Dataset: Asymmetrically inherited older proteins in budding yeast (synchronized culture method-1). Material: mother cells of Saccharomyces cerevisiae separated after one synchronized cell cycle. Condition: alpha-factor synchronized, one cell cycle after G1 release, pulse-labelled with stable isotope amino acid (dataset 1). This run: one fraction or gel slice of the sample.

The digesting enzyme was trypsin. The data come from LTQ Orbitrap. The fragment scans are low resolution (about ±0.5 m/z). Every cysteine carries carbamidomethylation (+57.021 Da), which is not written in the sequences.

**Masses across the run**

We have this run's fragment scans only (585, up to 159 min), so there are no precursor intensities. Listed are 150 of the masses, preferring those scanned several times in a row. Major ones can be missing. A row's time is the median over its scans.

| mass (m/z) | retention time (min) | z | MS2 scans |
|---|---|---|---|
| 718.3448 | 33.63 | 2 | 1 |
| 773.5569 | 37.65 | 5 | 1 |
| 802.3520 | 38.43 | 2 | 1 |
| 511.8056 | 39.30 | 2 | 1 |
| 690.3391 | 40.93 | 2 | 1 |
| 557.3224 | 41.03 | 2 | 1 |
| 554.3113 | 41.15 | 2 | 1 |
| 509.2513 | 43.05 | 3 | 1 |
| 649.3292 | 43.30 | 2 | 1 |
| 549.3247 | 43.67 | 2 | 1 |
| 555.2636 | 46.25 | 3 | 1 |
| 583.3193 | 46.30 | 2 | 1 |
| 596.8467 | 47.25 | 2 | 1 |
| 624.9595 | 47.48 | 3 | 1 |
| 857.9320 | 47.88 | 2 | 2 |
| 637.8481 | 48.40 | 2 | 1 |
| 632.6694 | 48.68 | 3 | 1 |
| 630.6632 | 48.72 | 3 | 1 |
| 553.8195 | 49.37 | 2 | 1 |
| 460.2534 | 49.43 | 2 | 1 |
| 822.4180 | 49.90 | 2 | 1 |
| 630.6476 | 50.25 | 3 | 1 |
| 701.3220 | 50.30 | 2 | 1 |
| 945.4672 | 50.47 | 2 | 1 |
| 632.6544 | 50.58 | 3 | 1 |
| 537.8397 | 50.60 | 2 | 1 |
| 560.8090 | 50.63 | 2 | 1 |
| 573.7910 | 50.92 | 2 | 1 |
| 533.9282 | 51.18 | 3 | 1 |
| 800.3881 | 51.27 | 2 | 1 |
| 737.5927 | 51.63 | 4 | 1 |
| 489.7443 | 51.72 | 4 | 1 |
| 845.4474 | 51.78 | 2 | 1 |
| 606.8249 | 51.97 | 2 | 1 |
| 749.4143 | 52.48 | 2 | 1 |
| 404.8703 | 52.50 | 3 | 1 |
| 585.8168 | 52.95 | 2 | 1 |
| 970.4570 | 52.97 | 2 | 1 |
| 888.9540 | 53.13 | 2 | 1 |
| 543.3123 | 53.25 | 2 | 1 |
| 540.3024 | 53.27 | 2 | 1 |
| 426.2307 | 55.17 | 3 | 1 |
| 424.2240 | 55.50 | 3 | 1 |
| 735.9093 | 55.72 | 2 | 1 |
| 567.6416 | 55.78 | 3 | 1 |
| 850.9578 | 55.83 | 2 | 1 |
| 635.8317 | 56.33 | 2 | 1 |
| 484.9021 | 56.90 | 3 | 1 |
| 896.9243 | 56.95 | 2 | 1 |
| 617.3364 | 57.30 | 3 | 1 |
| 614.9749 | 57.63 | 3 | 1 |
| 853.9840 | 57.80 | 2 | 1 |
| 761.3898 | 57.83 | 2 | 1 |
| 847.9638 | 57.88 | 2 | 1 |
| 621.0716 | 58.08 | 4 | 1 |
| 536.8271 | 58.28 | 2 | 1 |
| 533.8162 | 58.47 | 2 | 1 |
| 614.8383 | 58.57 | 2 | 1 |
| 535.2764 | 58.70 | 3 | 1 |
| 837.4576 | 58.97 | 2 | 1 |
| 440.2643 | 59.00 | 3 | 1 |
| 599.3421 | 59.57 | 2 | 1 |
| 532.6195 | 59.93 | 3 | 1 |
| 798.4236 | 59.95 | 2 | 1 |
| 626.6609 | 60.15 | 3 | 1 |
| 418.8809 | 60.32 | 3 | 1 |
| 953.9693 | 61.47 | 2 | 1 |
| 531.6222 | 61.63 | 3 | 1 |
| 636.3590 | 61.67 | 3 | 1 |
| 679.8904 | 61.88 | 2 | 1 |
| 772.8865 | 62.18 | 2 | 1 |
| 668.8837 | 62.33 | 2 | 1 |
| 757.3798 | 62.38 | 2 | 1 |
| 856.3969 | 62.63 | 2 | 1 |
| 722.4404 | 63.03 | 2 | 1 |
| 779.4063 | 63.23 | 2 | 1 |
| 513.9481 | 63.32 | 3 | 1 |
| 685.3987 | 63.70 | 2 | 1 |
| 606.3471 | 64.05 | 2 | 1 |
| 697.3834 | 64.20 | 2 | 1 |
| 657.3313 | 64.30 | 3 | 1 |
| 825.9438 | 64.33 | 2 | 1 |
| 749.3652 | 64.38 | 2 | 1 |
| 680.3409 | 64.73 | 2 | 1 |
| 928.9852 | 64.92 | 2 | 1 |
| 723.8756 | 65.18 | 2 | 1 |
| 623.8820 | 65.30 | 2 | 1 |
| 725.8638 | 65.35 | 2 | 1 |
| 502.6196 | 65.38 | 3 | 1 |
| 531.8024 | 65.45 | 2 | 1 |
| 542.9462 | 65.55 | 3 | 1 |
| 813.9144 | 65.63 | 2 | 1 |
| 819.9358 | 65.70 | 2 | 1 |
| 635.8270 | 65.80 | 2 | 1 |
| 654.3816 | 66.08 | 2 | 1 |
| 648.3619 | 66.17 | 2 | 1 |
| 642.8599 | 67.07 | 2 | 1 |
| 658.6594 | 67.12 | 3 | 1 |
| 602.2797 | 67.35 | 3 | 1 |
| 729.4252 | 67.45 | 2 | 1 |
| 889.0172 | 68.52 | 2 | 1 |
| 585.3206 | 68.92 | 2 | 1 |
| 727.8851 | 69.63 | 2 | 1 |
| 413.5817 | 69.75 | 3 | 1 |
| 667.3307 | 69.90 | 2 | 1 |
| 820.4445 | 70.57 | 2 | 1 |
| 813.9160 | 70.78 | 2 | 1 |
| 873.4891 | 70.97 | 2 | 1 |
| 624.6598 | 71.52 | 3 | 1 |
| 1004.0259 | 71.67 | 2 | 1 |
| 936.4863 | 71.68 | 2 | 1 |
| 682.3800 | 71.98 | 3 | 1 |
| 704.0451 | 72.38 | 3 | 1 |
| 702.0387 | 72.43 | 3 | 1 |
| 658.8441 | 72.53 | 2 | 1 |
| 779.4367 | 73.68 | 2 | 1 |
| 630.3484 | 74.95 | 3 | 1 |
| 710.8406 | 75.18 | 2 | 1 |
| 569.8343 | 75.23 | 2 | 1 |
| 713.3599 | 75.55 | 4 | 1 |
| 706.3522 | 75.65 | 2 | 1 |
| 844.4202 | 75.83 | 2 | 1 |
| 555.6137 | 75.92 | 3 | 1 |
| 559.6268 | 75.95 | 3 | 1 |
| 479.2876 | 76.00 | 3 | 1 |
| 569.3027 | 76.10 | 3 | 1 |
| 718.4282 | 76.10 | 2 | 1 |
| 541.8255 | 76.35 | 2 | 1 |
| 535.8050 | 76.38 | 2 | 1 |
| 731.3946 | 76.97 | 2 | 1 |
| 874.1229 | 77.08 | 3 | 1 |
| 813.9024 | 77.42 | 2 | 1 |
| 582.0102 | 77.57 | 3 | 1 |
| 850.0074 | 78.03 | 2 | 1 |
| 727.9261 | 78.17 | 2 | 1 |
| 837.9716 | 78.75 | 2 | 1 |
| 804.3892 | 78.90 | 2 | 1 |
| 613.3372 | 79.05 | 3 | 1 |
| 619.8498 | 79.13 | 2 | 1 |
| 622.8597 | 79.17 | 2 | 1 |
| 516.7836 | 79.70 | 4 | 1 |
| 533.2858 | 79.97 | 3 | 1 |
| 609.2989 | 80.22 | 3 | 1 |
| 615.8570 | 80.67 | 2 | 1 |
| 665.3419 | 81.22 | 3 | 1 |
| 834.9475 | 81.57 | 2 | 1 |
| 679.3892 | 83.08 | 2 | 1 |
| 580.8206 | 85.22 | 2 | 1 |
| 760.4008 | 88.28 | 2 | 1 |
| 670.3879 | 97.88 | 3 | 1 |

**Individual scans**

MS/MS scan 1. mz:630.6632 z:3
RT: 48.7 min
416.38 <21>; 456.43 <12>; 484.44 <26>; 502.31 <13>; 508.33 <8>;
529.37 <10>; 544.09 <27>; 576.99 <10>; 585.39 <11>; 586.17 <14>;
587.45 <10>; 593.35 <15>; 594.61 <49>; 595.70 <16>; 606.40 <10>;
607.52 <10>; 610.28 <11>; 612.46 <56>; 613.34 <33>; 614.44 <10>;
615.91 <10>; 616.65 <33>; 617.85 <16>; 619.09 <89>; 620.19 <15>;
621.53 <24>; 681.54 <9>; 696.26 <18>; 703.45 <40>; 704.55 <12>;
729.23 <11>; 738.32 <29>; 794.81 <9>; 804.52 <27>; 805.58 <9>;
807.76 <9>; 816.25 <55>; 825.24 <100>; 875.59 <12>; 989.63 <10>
Peptide matches: {"LKEETHYNATSSIIQR": 0.99}
Peaks accounted for:
ion	m/z
y14++	825.24
b10++	594.61
y6	703.45
b6 or b13++	738.32
b9++	544.09
y7	804.52
y3	416.38
y12++	696.26
y15+++	593.35
y8	875.59
y6 iso1	704.55
b10-H2O++	585.39
y4	529.37
y9	989.63
y10++	576.99
b12++	681.54
b14++	794.81
y7 iso1	805.58
b8++	508.33

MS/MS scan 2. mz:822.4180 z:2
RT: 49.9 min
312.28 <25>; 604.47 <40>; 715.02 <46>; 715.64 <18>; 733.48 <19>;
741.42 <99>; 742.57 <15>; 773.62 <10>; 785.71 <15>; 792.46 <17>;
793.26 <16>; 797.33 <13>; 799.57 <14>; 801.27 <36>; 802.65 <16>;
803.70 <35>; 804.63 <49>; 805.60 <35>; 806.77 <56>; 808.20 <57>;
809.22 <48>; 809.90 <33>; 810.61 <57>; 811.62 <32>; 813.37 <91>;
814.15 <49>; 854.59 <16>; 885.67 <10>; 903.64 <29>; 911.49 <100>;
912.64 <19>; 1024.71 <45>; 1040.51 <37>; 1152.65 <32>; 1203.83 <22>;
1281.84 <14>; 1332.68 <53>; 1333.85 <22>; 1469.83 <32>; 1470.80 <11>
Peptide matches: {"SKFEQLGIHYEHR": 0.99}
Peaks accounted for:
ion	m/z
y7	911.49
y5	741.42
prec-H2O++	813.37
b11	1332.68
y11++	715.02
y8	1024.71
y4	604.47
b9	1040.51
y9	1152.65
b12	1469.83
b8	903.64
y2	312.28
b11 iso1	1333.85
b10	1203.83
y7 iso1	912.64
b6	733.48
y6	854.59
y5 iso1	742.57
y10	1281.84
b12 iso1	1470.80
b8-H2O	885.67
b7-NH3	773.62

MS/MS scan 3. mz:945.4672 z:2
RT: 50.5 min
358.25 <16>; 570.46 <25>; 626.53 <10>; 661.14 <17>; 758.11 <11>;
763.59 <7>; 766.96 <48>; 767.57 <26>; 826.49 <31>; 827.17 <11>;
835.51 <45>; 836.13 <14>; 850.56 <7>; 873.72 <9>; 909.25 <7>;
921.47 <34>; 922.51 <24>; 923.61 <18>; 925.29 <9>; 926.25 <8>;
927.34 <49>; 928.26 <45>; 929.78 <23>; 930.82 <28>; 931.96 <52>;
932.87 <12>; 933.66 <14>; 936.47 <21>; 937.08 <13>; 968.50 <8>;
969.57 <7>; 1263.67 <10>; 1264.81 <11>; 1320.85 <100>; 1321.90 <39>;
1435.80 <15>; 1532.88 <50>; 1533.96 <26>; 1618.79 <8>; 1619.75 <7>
Peptide matches: {"YGHPDGPQSTSHGIALPR": 0.99}
Peaks accounted for:
ion	m/z
y13	1320.85
y15	1532.88
y15++	766.96
y16++ or b8-NH3	835.51
y13 iso1	1321.90
b9-H2O	921.47
y16-H2O++	826.49
y15 iso1	1533.96
b5	570.46
prec-H2O++	936.47
y13++	661.14
b3	358.25
y14	1435.80
y9-H2O	933.66
b12	1264.81
y15-H2O++	758.11
y12	1263.67
y6	626.53
b16	1618.79
y7	763.59
b16 iso1	1619.75
y8	850.56

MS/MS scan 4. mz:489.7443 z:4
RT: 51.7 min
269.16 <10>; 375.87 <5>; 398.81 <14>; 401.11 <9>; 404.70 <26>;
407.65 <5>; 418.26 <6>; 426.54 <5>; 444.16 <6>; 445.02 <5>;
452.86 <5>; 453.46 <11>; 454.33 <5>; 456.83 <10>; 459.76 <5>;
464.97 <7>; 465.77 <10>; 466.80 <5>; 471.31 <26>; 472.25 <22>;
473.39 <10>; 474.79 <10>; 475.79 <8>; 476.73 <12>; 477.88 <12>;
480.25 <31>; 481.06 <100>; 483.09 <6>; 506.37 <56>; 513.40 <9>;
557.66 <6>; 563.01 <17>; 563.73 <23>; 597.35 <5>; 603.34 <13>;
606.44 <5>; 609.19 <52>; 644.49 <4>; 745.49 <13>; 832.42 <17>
Peptide matches: {"MHLQDK(+6)DHISTMCLSK(+6)": 0.99}
Peaks accounted for:
ion	m/z
b8++	506.37
y15+++	609.19
b10+++	404.70
y14+++	563.73
y7	832.42
b9++	563.01
y6	745.49
b2	269.16
y4	513.40
y12+++	483.09
b10++	606.44
y5	644.49

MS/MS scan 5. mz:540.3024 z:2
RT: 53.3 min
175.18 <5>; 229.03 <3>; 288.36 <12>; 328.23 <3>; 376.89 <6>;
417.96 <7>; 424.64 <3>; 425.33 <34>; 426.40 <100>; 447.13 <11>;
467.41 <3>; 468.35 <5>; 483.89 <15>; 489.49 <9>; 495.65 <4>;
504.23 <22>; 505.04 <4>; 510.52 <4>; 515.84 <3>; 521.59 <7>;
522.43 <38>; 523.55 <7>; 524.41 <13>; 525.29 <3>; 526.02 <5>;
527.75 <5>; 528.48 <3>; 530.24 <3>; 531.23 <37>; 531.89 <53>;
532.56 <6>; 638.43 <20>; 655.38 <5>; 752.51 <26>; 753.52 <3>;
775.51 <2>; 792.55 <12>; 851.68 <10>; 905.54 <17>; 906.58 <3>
Peptide matches: {"LDVNNVHIR": 0.99}
Peaks accounted for:
ion	m/z
y7++	426.40
prec-H2O++	531.23
y3	425.33
y6	752.51
y5	638.43
b8	905.54
y8++	483.89
y4	524.41
b7	792.55
y2	288.36
y7	851.68
y6++	376.89
y1	175.18
b6	655.38
b3	328.23
b8 iso1	906.58
b2	229.03
y4 iso1	525.29
y6 iso1	753.52
b7-NH3	775.51

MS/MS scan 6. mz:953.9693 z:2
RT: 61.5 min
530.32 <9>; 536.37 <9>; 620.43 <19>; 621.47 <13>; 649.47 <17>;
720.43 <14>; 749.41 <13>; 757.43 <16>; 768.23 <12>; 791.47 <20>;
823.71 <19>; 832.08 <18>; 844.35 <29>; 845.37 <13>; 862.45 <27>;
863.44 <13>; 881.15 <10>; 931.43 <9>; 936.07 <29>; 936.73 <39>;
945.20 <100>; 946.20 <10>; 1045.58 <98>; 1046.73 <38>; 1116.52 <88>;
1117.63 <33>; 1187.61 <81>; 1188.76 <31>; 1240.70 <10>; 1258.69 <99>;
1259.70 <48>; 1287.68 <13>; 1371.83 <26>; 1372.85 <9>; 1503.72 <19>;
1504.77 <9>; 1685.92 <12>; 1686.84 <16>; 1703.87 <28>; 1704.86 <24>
Peptide matches: {"IMQYIAAASNSHSESIGK": 0.99}
Peaks accounted for:
ion	m/z
prec-H2O++	945.20
y13	1258.69
y10	1045.58
y11	1116.52
y12	1187.61
y13 iso1	1259.70
y10 iso1	1046.73
y11 iso1	1117.63
y12 iso1	1188.76
y8 or b8-H2O	844.35
b16	1703.87
b8	862.45
y14	1371.83
b16 iso1	1704.86
b7	791.47
b14	1503.72
y6	620.43
y16++	832.08
b5	649.47
b16-NH3	1686.84
y7	757.43
b6	720.43
b12	1287.68
b8 iso1	863.44
b16-H2O	1685.92
y15++	768.23
b17++	881.15
y13-H2O	1240.70
b9-H2O	931.43
b14 iso1	1504.77
b4	536.37
y14 iso1	1372.85

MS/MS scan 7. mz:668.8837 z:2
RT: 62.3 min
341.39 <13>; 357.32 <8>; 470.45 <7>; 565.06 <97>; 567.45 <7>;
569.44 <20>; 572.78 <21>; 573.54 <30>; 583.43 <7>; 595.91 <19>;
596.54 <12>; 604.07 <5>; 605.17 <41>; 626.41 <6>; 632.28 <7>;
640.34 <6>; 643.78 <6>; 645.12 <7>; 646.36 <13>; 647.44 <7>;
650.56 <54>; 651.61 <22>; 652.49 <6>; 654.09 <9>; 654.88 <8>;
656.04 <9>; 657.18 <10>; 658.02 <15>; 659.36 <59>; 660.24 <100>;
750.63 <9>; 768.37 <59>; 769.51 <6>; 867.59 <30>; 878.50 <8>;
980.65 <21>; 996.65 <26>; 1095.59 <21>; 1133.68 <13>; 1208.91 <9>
Peptide matches: {"KLDLVGQLEHGK": 0.99}
Peaks accounted for:
ion	m/z
prec-H2O++	660.24
y7	768.37
y11++	605.17
y8 or b8	867.59
b9	996.65
y9	980.65
y10	1095.59
b5	569.44
b11++ or y11-H2O++	595.91
b10	1133.68
y3	341.39
y11	1208.91
b3	357.32
y5	583.43
b10++	567.45
y7 iso1	769.51
b6	626.41

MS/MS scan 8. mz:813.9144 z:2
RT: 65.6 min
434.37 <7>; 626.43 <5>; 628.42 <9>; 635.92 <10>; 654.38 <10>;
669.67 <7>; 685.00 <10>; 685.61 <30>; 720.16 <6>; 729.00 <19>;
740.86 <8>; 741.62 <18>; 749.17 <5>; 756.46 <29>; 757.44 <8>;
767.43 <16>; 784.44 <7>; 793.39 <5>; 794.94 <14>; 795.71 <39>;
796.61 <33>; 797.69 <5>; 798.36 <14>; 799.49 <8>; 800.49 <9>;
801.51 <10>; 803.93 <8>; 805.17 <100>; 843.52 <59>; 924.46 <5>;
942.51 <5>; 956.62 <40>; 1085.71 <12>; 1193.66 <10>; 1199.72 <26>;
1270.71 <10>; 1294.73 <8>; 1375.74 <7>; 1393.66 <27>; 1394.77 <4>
Peptide matches: {"LGWANELSAGGHTVSK": 0.99}
Peaks accounted for:
ion	m/z
prec-H2O++	805.17
y9	843.52
y10	956.62
y7	685.61
y8	756.46
b14	1393.66
y12	1199.72
y14++	729.00
b7-NH3	767.43
y11	1085.71
b6-NH3	654.38
b12	1193.66
y13++	635.92
y13	1270.71
y6	628.42
b13	1294.73
y8 iso1	757.44
b15++	740.86
b7	784.44
y4	434.37
b14-H2O	1375.74
y14-H2O++	720.16
b9-H2O	924.46
b9	942.51
b14 iso1	1394.77

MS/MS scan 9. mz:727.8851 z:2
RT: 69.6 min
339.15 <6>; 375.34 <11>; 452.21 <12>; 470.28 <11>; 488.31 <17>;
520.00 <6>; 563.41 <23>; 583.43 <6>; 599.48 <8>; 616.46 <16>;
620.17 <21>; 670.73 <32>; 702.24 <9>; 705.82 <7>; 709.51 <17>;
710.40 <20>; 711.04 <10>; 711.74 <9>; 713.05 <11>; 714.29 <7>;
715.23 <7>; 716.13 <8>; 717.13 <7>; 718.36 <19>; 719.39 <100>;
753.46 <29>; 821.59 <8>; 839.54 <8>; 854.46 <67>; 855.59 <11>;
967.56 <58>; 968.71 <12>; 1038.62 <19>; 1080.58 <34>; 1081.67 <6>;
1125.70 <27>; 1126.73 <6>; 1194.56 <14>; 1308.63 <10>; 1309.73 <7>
Peptide matches: {"DTISAITHQLNNK": 0.99}
Peaks accounted for:
ion	m/z
y7	854.46
y8	967.56
b10	1080.58
y12++	670.73
y6	753.46
y10	1125.70
y10++	563.41
y11++	620.17
y9	1038.62
b5 or y4	488.31
y5	616.46
b11	1194.56
y8 iso1	968.71
y7 iso1	855.59
y3	375.34
b5-H2O or y4-H2O	470.28
b12	1308.63
b8-H2O	821.59
y5-NH3	599.48
b8	839.54
b12 iso1	1309.73
b10 iso1	1081.67
y10 iso1	1126.73
y9++	520.00
b6-H2O	583.43

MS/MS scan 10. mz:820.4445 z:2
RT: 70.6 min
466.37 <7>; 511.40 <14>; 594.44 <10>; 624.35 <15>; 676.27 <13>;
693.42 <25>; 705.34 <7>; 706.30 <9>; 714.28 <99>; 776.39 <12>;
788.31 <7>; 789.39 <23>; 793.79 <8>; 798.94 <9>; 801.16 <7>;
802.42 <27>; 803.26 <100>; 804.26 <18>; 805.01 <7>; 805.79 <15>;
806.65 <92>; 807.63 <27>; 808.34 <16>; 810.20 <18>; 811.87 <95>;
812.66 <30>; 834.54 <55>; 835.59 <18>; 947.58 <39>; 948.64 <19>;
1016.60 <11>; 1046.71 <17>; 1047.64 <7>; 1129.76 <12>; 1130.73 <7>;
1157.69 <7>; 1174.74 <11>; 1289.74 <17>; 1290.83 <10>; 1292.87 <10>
Peptide matches: {"VNHDQVLPILYNSK": 0.99}
Peaks accounted for:
ion	m/z
y12++	714.28
prec-H2O++	811.87
b7	806.65
y7	834.54
y8	947.58
b7 iso1	807.63
b6	693.42
b7-NH3	789.39
y8 iso1	948.64
y7 iso1	835.59
y11	1289.74
y9	1046.71
y5	624.35
y4	511.40
b6-NH3	676.27
b10	1129.76
y10	1174.74
b9	1016.60
b11	1292.87
b5	594.44
y11 iso1	1290.83
b4	466.37
y9 iso1	1047.64
y10-NH3	1157.69
b10 iso1	1130.73

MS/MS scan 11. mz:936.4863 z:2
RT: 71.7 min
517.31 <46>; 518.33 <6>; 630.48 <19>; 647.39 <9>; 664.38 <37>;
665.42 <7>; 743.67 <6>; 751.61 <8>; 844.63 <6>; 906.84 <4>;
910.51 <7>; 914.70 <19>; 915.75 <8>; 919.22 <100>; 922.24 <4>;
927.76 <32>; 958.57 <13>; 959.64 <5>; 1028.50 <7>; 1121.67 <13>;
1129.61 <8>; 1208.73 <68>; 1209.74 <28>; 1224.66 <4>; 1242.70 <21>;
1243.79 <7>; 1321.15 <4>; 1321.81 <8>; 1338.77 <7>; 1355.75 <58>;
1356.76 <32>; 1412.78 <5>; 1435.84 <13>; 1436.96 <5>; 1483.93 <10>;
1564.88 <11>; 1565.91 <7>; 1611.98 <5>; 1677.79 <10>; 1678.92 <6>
Peptide matches: {"GHLENISYNTLIGAQNK": 0.99}
Peaks accounted for:
ion	m/z
y11	1208.73
b12	1355.75
y5	517.31
b6	664.38
prec-H2O++	927.76
b12 iso1	1356.76
y11 iso1	1209.74
b11	1242.70
y6	630.48
b8	914.70
y10	1121.67
y9	958.57
y13	1435.84
y14	1564.88
b14	1483.93
y15	1677.79
b6-NH3	647.39
y12	1321.81
b7	751.61
b10	1129.61
b8 iso1	915.75
b11 iso1	1243.79
b12-NH3	1338.77
b6 iso1	665.42
y14 iso1	1565.91
b9	1028.50
y7	743.67
y8	844.63
y5 iso1	518.33
y15 iso1	1678.92
y13 iso1	1436.96
b13	1412.78
y9 iso1	959.64
b15	1611.98
b11-H2O	1224.66

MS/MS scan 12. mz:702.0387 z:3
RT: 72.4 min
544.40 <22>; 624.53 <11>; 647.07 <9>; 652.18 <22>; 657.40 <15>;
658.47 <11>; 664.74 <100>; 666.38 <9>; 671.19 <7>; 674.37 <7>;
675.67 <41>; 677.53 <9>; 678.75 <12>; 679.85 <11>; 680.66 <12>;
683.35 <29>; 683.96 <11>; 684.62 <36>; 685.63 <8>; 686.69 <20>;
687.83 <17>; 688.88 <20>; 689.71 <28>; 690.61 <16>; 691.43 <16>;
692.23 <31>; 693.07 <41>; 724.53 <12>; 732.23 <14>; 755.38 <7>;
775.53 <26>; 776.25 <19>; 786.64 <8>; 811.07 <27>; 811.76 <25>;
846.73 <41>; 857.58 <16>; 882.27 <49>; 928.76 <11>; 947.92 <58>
Peptide matches: {"IPMAAASIGQVHAAELPSGQR": 0.99}
Peaks accounted for:
ion	m/z
y20+++	664.74
y19++	947.92
y18++	882.27
y13++	675.67
y17++	846.73
y16++	811.07
y15++	775.53
y5	544.40
y8	857.58
y6	657.40
y14++	732.23
b15++	724.53
b13++ or b7-H2O	624.53
y9	928.76
y12++	647.07
y7	786.64
b8	755.38

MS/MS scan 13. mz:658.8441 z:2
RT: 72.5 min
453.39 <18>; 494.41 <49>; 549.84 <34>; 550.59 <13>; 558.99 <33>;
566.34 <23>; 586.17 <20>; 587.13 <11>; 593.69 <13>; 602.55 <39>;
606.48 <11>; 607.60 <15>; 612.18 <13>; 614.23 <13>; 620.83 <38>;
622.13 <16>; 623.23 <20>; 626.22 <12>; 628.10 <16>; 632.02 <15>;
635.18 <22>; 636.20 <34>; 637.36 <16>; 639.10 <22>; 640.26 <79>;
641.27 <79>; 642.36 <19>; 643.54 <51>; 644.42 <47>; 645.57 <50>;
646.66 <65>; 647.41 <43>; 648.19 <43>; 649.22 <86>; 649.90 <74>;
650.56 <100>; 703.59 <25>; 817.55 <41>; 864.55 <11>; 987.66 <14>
Peptide matches: {"LSEGLNHLMFR": 0.99}
Peaks accounted for:
ion	m/z
prec-H2O++	649.90
y8++	494.41
y6	817.55
y10++	602.55
y9++	558.99
y5	703.59
y4	566.34
y3	453.39
y8	987.66
b6	614.23
b8	864.55

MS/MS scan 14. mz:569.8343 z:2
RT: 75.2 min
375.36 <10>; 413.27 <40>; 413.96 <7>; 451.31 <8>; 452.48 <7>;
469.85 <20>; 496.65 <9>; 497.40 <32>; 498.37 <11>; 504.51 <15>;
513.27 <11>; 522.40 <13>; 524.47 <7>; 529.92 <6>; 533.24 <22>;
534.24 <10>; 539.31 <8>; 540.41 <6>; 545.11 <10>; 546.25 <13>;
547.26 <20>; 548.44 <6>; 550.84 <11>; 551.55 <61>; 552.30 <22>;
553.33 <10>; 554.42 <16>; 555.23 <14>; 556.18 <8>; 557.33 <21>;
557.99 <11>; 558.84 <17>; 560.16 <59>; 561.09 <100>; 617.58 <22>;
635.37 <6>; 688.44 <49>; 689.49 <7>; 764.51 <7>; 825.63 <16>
Peptide matches: {"LSLHALESLR": 0.99}
Peaks accounted for:
ion	m/z
prec-H2O++	561.09
y6	688.44
y7++	413.27
y5	617.58
y7	825.63
y4 or b5-H2O	504.51
b5	522.40
y3	375.36
b4	451.31
b7	764.51
y6 iso1	689.49
b6	635.37

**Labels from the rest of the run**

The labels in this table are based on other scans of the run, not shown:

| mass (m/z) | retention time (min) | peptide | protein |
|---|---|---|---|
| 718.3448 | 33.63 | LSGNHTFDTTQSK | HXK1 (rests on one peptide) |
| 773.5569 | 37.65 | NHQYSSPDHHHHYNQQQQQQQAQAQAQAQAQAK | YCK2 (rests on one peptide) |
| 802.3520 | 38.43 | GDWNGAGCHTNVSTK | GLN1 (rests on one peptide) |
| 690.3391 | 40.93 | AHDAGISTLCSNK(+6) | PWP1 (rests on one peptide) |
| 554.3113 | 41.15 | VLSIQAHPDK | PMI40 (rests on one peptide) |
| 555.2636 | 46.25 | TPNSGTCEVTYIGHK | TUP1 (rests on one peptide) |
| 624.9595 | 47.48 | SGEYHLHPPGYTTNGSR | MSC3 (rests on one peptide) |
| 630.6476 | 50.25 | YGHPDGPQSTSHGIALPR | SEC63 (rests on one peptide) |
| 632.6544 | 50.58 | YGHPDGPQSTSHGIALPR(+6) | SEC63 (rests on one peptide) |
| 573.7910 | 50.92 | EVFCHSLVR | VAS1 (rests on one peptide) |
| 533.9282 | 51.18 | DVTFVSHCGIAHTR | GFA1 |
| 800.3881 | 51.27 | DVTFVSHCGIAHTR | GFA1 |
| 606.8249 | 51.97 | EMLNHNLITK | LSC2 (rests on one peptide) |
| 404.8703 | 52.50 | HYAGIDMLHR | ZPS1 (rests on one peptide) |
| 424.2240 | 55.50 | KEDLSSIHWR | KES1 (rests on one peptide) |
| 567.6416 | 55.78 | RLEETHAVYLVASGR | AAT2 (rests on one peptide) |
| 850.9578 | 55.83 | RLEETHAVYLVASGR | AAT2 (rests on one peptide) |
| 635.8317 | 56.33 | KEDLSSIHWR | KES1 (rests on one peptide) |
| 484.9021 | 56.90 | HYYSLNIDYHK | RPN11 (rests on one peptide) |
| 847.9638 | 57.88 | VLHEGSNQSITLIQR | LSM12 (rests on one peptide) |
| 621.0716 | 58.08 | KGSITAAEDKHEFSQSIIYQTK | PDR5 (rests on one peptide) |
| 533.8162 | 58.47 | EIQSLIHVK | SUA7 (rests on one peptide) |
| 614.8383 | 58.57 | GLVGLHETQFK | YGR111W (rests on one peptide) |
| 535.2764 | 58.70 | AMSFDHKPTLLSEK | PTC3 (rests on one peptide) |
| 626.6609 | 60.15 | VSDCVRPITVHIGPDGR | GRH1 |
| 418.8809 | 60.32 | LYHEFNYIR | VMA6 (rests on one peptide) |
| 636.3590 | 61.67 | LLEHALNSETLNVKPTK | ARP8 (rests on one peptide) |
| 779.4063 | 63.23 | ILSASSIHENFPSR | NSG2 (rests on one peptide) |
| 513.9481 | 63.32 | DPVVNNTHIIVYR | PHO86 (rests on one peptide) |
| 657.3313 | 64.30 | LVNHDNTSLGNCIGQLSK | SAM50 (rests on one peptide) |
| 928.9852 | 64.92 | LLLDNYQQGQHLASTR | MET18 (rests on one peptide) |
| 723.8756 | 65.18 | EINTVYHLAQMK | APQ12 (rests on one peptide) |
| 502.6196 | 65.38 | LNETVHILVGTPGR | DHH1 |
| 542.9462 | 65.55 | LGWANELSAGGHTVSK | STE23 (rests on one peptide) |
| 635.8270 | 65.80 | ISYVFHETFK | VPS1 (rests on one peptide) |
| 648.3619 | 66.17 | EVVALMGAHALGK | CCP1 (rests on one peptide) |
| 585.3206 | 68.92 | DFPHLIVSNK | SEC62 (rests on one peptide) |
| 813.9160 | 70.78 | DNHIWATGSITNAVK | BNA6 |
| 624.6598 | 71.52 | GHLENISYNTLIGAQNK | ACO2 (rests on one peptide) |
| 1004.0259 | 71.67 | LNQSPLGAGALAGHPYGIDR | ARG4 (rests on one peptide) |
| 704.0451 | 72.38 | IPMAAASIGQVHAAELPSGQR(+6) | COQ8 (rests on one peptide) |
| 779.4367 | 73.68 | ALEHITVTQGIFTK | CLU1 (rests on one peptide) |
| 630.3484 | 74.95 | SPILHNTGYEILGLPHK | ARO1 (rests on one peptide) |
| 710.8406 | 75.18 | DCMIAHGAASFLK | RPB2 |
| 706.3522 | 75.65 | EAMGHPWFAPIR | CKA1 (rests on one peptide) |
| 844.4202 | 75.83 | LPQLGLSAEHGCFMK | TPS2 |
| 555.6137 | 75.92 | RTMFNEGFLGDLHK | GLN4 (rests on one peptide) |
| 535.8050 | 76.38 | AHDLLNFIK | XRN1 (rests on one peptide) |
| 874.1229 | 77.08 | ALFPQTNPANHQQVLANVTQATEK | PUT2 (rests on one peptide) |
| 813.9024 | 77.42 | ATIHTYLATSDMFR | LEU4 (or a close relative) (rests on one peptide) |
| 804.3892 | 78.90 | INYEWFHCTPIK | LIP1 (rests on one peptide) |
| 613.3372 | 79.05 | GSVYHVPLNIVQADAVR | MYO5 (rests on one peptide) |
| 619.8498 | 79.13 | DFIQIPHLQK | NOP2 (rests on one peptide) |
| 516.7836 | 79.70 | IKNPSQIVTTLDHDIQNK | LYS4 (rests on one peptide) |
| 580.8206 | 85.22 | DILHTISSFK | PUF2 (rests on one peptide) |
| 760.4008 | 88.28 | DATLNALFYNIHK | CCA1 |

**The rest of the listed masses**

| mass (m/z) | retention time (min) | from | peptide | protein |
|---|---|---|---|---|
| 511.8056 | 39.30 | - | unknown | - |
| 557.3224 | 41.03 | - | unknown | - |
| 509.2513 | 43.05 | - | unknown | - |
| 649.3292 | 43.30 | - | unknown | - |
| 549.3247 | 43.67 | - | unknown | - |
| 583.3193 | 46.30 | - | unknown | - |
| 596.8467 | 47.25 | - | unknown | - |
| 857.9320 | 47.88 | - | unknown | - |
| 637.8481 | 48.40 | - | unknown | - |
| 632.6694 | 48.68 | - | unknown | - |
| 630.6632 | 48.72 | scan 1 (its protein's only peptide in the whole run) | LKEETHYNATSSIIQR | LNP1 (rests on one peptide) |
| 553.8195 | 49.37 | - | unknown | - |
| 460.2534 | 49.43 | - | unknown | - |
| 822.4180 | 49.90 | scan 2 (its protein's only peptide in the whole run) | SKFEQLGIHYEHR | IDP1 (rests on one peptide) |
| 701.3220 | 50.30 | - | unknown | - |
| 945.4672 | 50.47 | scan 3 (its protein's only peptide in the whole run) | YGHPDGPQSTSHGIALPR | SEC63 (rests on one peptide) |
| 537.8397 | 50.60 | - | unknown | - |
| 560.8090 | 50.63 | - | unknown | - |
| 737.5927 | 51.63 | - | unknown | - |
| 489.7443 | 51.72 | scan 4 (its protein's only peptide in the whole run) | MHLQDK(+6)DHISTMCLSK(+6) | GCD6 (rests on one peptide) |
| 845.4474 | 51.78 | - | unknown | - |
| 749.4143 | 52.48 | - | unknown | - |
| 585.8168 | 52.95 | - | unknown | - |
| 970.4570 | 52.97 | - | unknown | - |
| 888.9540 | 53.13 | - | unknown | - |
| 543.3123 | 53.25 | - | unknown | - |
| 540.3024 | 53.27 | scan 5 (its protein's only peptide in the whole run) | LDVNNVHIR | CYC8 (rests on one peptide) |
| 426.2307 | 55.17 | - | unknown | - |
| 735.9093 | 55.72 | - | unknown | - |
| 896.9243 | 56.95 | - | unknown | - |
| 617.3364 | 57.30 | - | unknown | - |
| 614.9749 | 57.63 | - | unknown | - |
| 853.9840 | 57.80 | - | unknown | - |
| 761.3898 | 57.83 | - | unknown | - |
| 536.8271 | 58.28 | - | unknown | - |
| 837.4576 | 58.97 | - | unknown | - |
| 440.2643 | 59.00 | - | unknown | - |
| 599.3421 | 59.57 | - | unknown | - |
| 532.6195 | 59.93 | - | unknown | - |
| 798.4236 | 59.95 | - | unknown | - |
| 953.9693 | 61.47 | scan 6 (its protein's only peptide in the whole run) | IMQYIAAASNSHSESIGK | MYO3 (rests on one peptide) |
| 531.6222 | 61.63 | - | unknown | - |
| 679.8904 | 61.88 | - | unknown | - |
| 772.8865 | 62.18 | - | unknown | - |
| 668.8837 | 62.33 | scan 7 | KLDLVGQLEHGK | ETT1 |
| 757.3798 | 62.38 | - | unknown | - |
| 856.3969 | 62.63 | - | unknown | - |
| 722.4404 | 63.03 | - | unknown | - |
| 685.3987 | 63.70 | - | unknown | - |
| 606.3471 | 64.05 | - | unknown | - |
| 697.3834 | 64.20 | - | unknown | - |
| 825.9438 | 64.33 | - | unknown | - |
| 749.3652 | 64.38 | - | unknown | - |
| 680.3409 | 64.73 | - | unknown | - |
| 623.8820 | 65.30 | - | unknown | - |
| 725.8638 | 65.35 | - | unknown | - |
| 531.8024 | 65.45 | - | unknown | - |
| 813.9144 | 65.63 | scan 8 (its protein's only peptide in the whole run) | LGWANELSAGGHTVSK | STE23 (rests on one peptide) |
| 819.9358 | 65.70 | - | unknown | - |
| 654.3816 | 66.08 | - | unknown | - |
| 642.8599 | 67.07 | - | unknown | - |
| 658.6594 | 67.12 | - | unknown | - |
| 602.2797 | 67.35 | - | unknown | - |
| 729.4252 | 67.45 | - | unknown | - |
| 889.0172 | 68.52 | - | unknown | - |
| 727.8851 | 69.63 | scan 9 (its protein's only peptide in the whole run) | DTISAITHQLNNK | RPC25 (rests on one peptide) |
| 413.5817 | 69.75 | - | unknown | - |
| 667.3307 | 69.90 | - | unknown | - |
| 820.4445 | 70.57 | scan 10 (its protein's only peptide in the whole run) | VNHDQVLPILYNSK | END3 (rests on one peptide) |
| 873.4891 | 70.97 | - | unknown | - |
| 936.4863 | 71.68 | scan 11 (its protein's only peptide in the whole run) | GHLENISYNTLIGAQNK | ACO2 (rests on one peptide) |
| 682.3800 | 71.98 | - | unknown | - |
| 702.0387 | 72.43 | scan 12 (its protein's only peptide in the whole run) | IPMAAASIGQVHAAELPSGQR | COQ8 (rests on one peptide) |
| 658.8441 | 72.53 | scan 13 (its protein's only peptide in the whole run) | LSEGLNHLMFR | RSC4 (rests on one peptide) |
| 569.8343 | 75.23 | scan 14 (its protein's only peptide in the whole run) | LSLHALESLR | SEC7 (rests on one peptide) |
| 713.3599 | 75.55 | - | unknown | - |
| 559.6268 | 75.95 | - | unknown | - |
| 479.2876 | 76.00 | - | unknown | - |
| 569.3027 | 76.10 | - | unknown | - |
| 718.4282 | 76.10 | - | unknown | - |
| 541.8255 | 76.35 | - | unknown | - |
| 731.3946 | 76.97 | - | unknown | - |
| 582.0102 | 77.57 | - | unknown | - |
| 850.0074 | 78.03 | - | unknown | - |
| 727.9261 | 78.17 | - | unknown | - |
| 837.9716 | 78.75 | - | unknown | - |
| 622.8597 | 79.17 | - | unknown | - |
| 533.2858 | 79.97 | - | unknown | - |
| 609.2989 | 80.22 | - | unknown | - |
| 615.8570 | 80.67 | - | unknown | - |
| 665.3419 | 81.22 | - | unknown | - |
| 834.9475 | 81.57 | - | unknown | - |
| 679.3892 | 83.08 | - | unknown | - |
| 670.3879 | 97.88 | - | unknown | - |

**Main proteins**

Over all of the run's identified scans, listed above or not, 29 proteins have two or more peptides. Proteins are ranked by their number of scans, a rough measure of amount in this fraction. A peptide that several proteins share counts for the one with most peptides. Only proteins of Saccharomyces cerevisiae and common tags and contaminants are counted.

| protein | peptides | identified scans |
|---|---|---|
| Elongation factor 1-alpha (TEF1, P02994) | 3 | 45 |
| Phosphoribosylformylglycinamidine synthase (ADE6, P38972) | 4 | 5 |
| Fatty acid synthase subunit alpha (FAS2, P19097) | 3 | 4 |
| Fatty acid synthase subunit beta (FAS1, P07149) | 2 | 4 |
| rRNA biogenesis protein RRP5 (RRP5, Q05022) | 3 | 3 |
| Phosphoglycerate kinase (PGK1, P00560) | 3 | 3 |
| Nicotinate-nucleotide pyrophosphorylase [carboxylating] (BNA6, P43619) | 2 | 3 |
| Nuclear localization sequence-binding protein (NSR1, P27476) | 2 | 3 |
| Pyruvate kinase 1 (CDC19, P00549) | 2 | 3 |
| DNA-directed RNA polymerase II subunit RPB2 (RPB2, P08518) | 2 | 3 |
| Enhancer of translation termination 1 (ETT1, Q08421) | 2 | 3 |
| Ribose-phosphate pyrophosphokinase 1 (PRS1, P32895) | 2 | 3 |
| Small ribosomal subunit protein eS4B (RPS4B, P0CX36) | 2 | 3 |
| Glutamine--fructose-6-phosphate aminotransferase [isomerizing] (GFA1, P14742) | 2 | 3 |
| CCA tRNA nucleotidyltransferase, mitochondrial (CCA1, P21269) | 2 | 2 |
| ATP-dependent RNA helicase DHH1 (DHH1, P39517) | 2 | 2 |
| Large ribosomal subunit protein uL4A (RPL4A, P10664) | 2 | 2 |
| NADPH dehydrogenase 2 (OYE2, Q03558) | 2 | 2 |
| Trehalose-phosphatase (TPS2, P31688) | 2 | 2 |
| 2-oxoglutarate dehydrogenase, mitochondrial (KGD1, P20967) | 2 | 2 |
| Protein transport protein SEC31 (SEC31, P38968) | 2 | 2 |
| Tricalbin-3 (TCB3, Q03640) | 2 | 2 |
| T-complex protein 1 subunit epsilon (CCT5, P40413) | 2 | 2 |
| Cu(2+) suppressing and bleomycin sensitive protein 1 (CUB1, Q08977) | 2 | 2 |
| 6-phosphogluconolactonase 3 (SOL3, P38858) | 2 | 2 |
| Fumarate reductase 1 (FRD1, P32614) | 2 | 2 |
| GRASP65 homolog protein 1 (GRH1, Q04410) | 2 | 2 |
| Ubiquitin-ribosomal protein eS31 fusion protein (RPS31, P05759) | 2 | 2 |
| Mitogen-activated protein kinase SLT2/MPK1 (SLT2, Q00772) | 2 | 2 |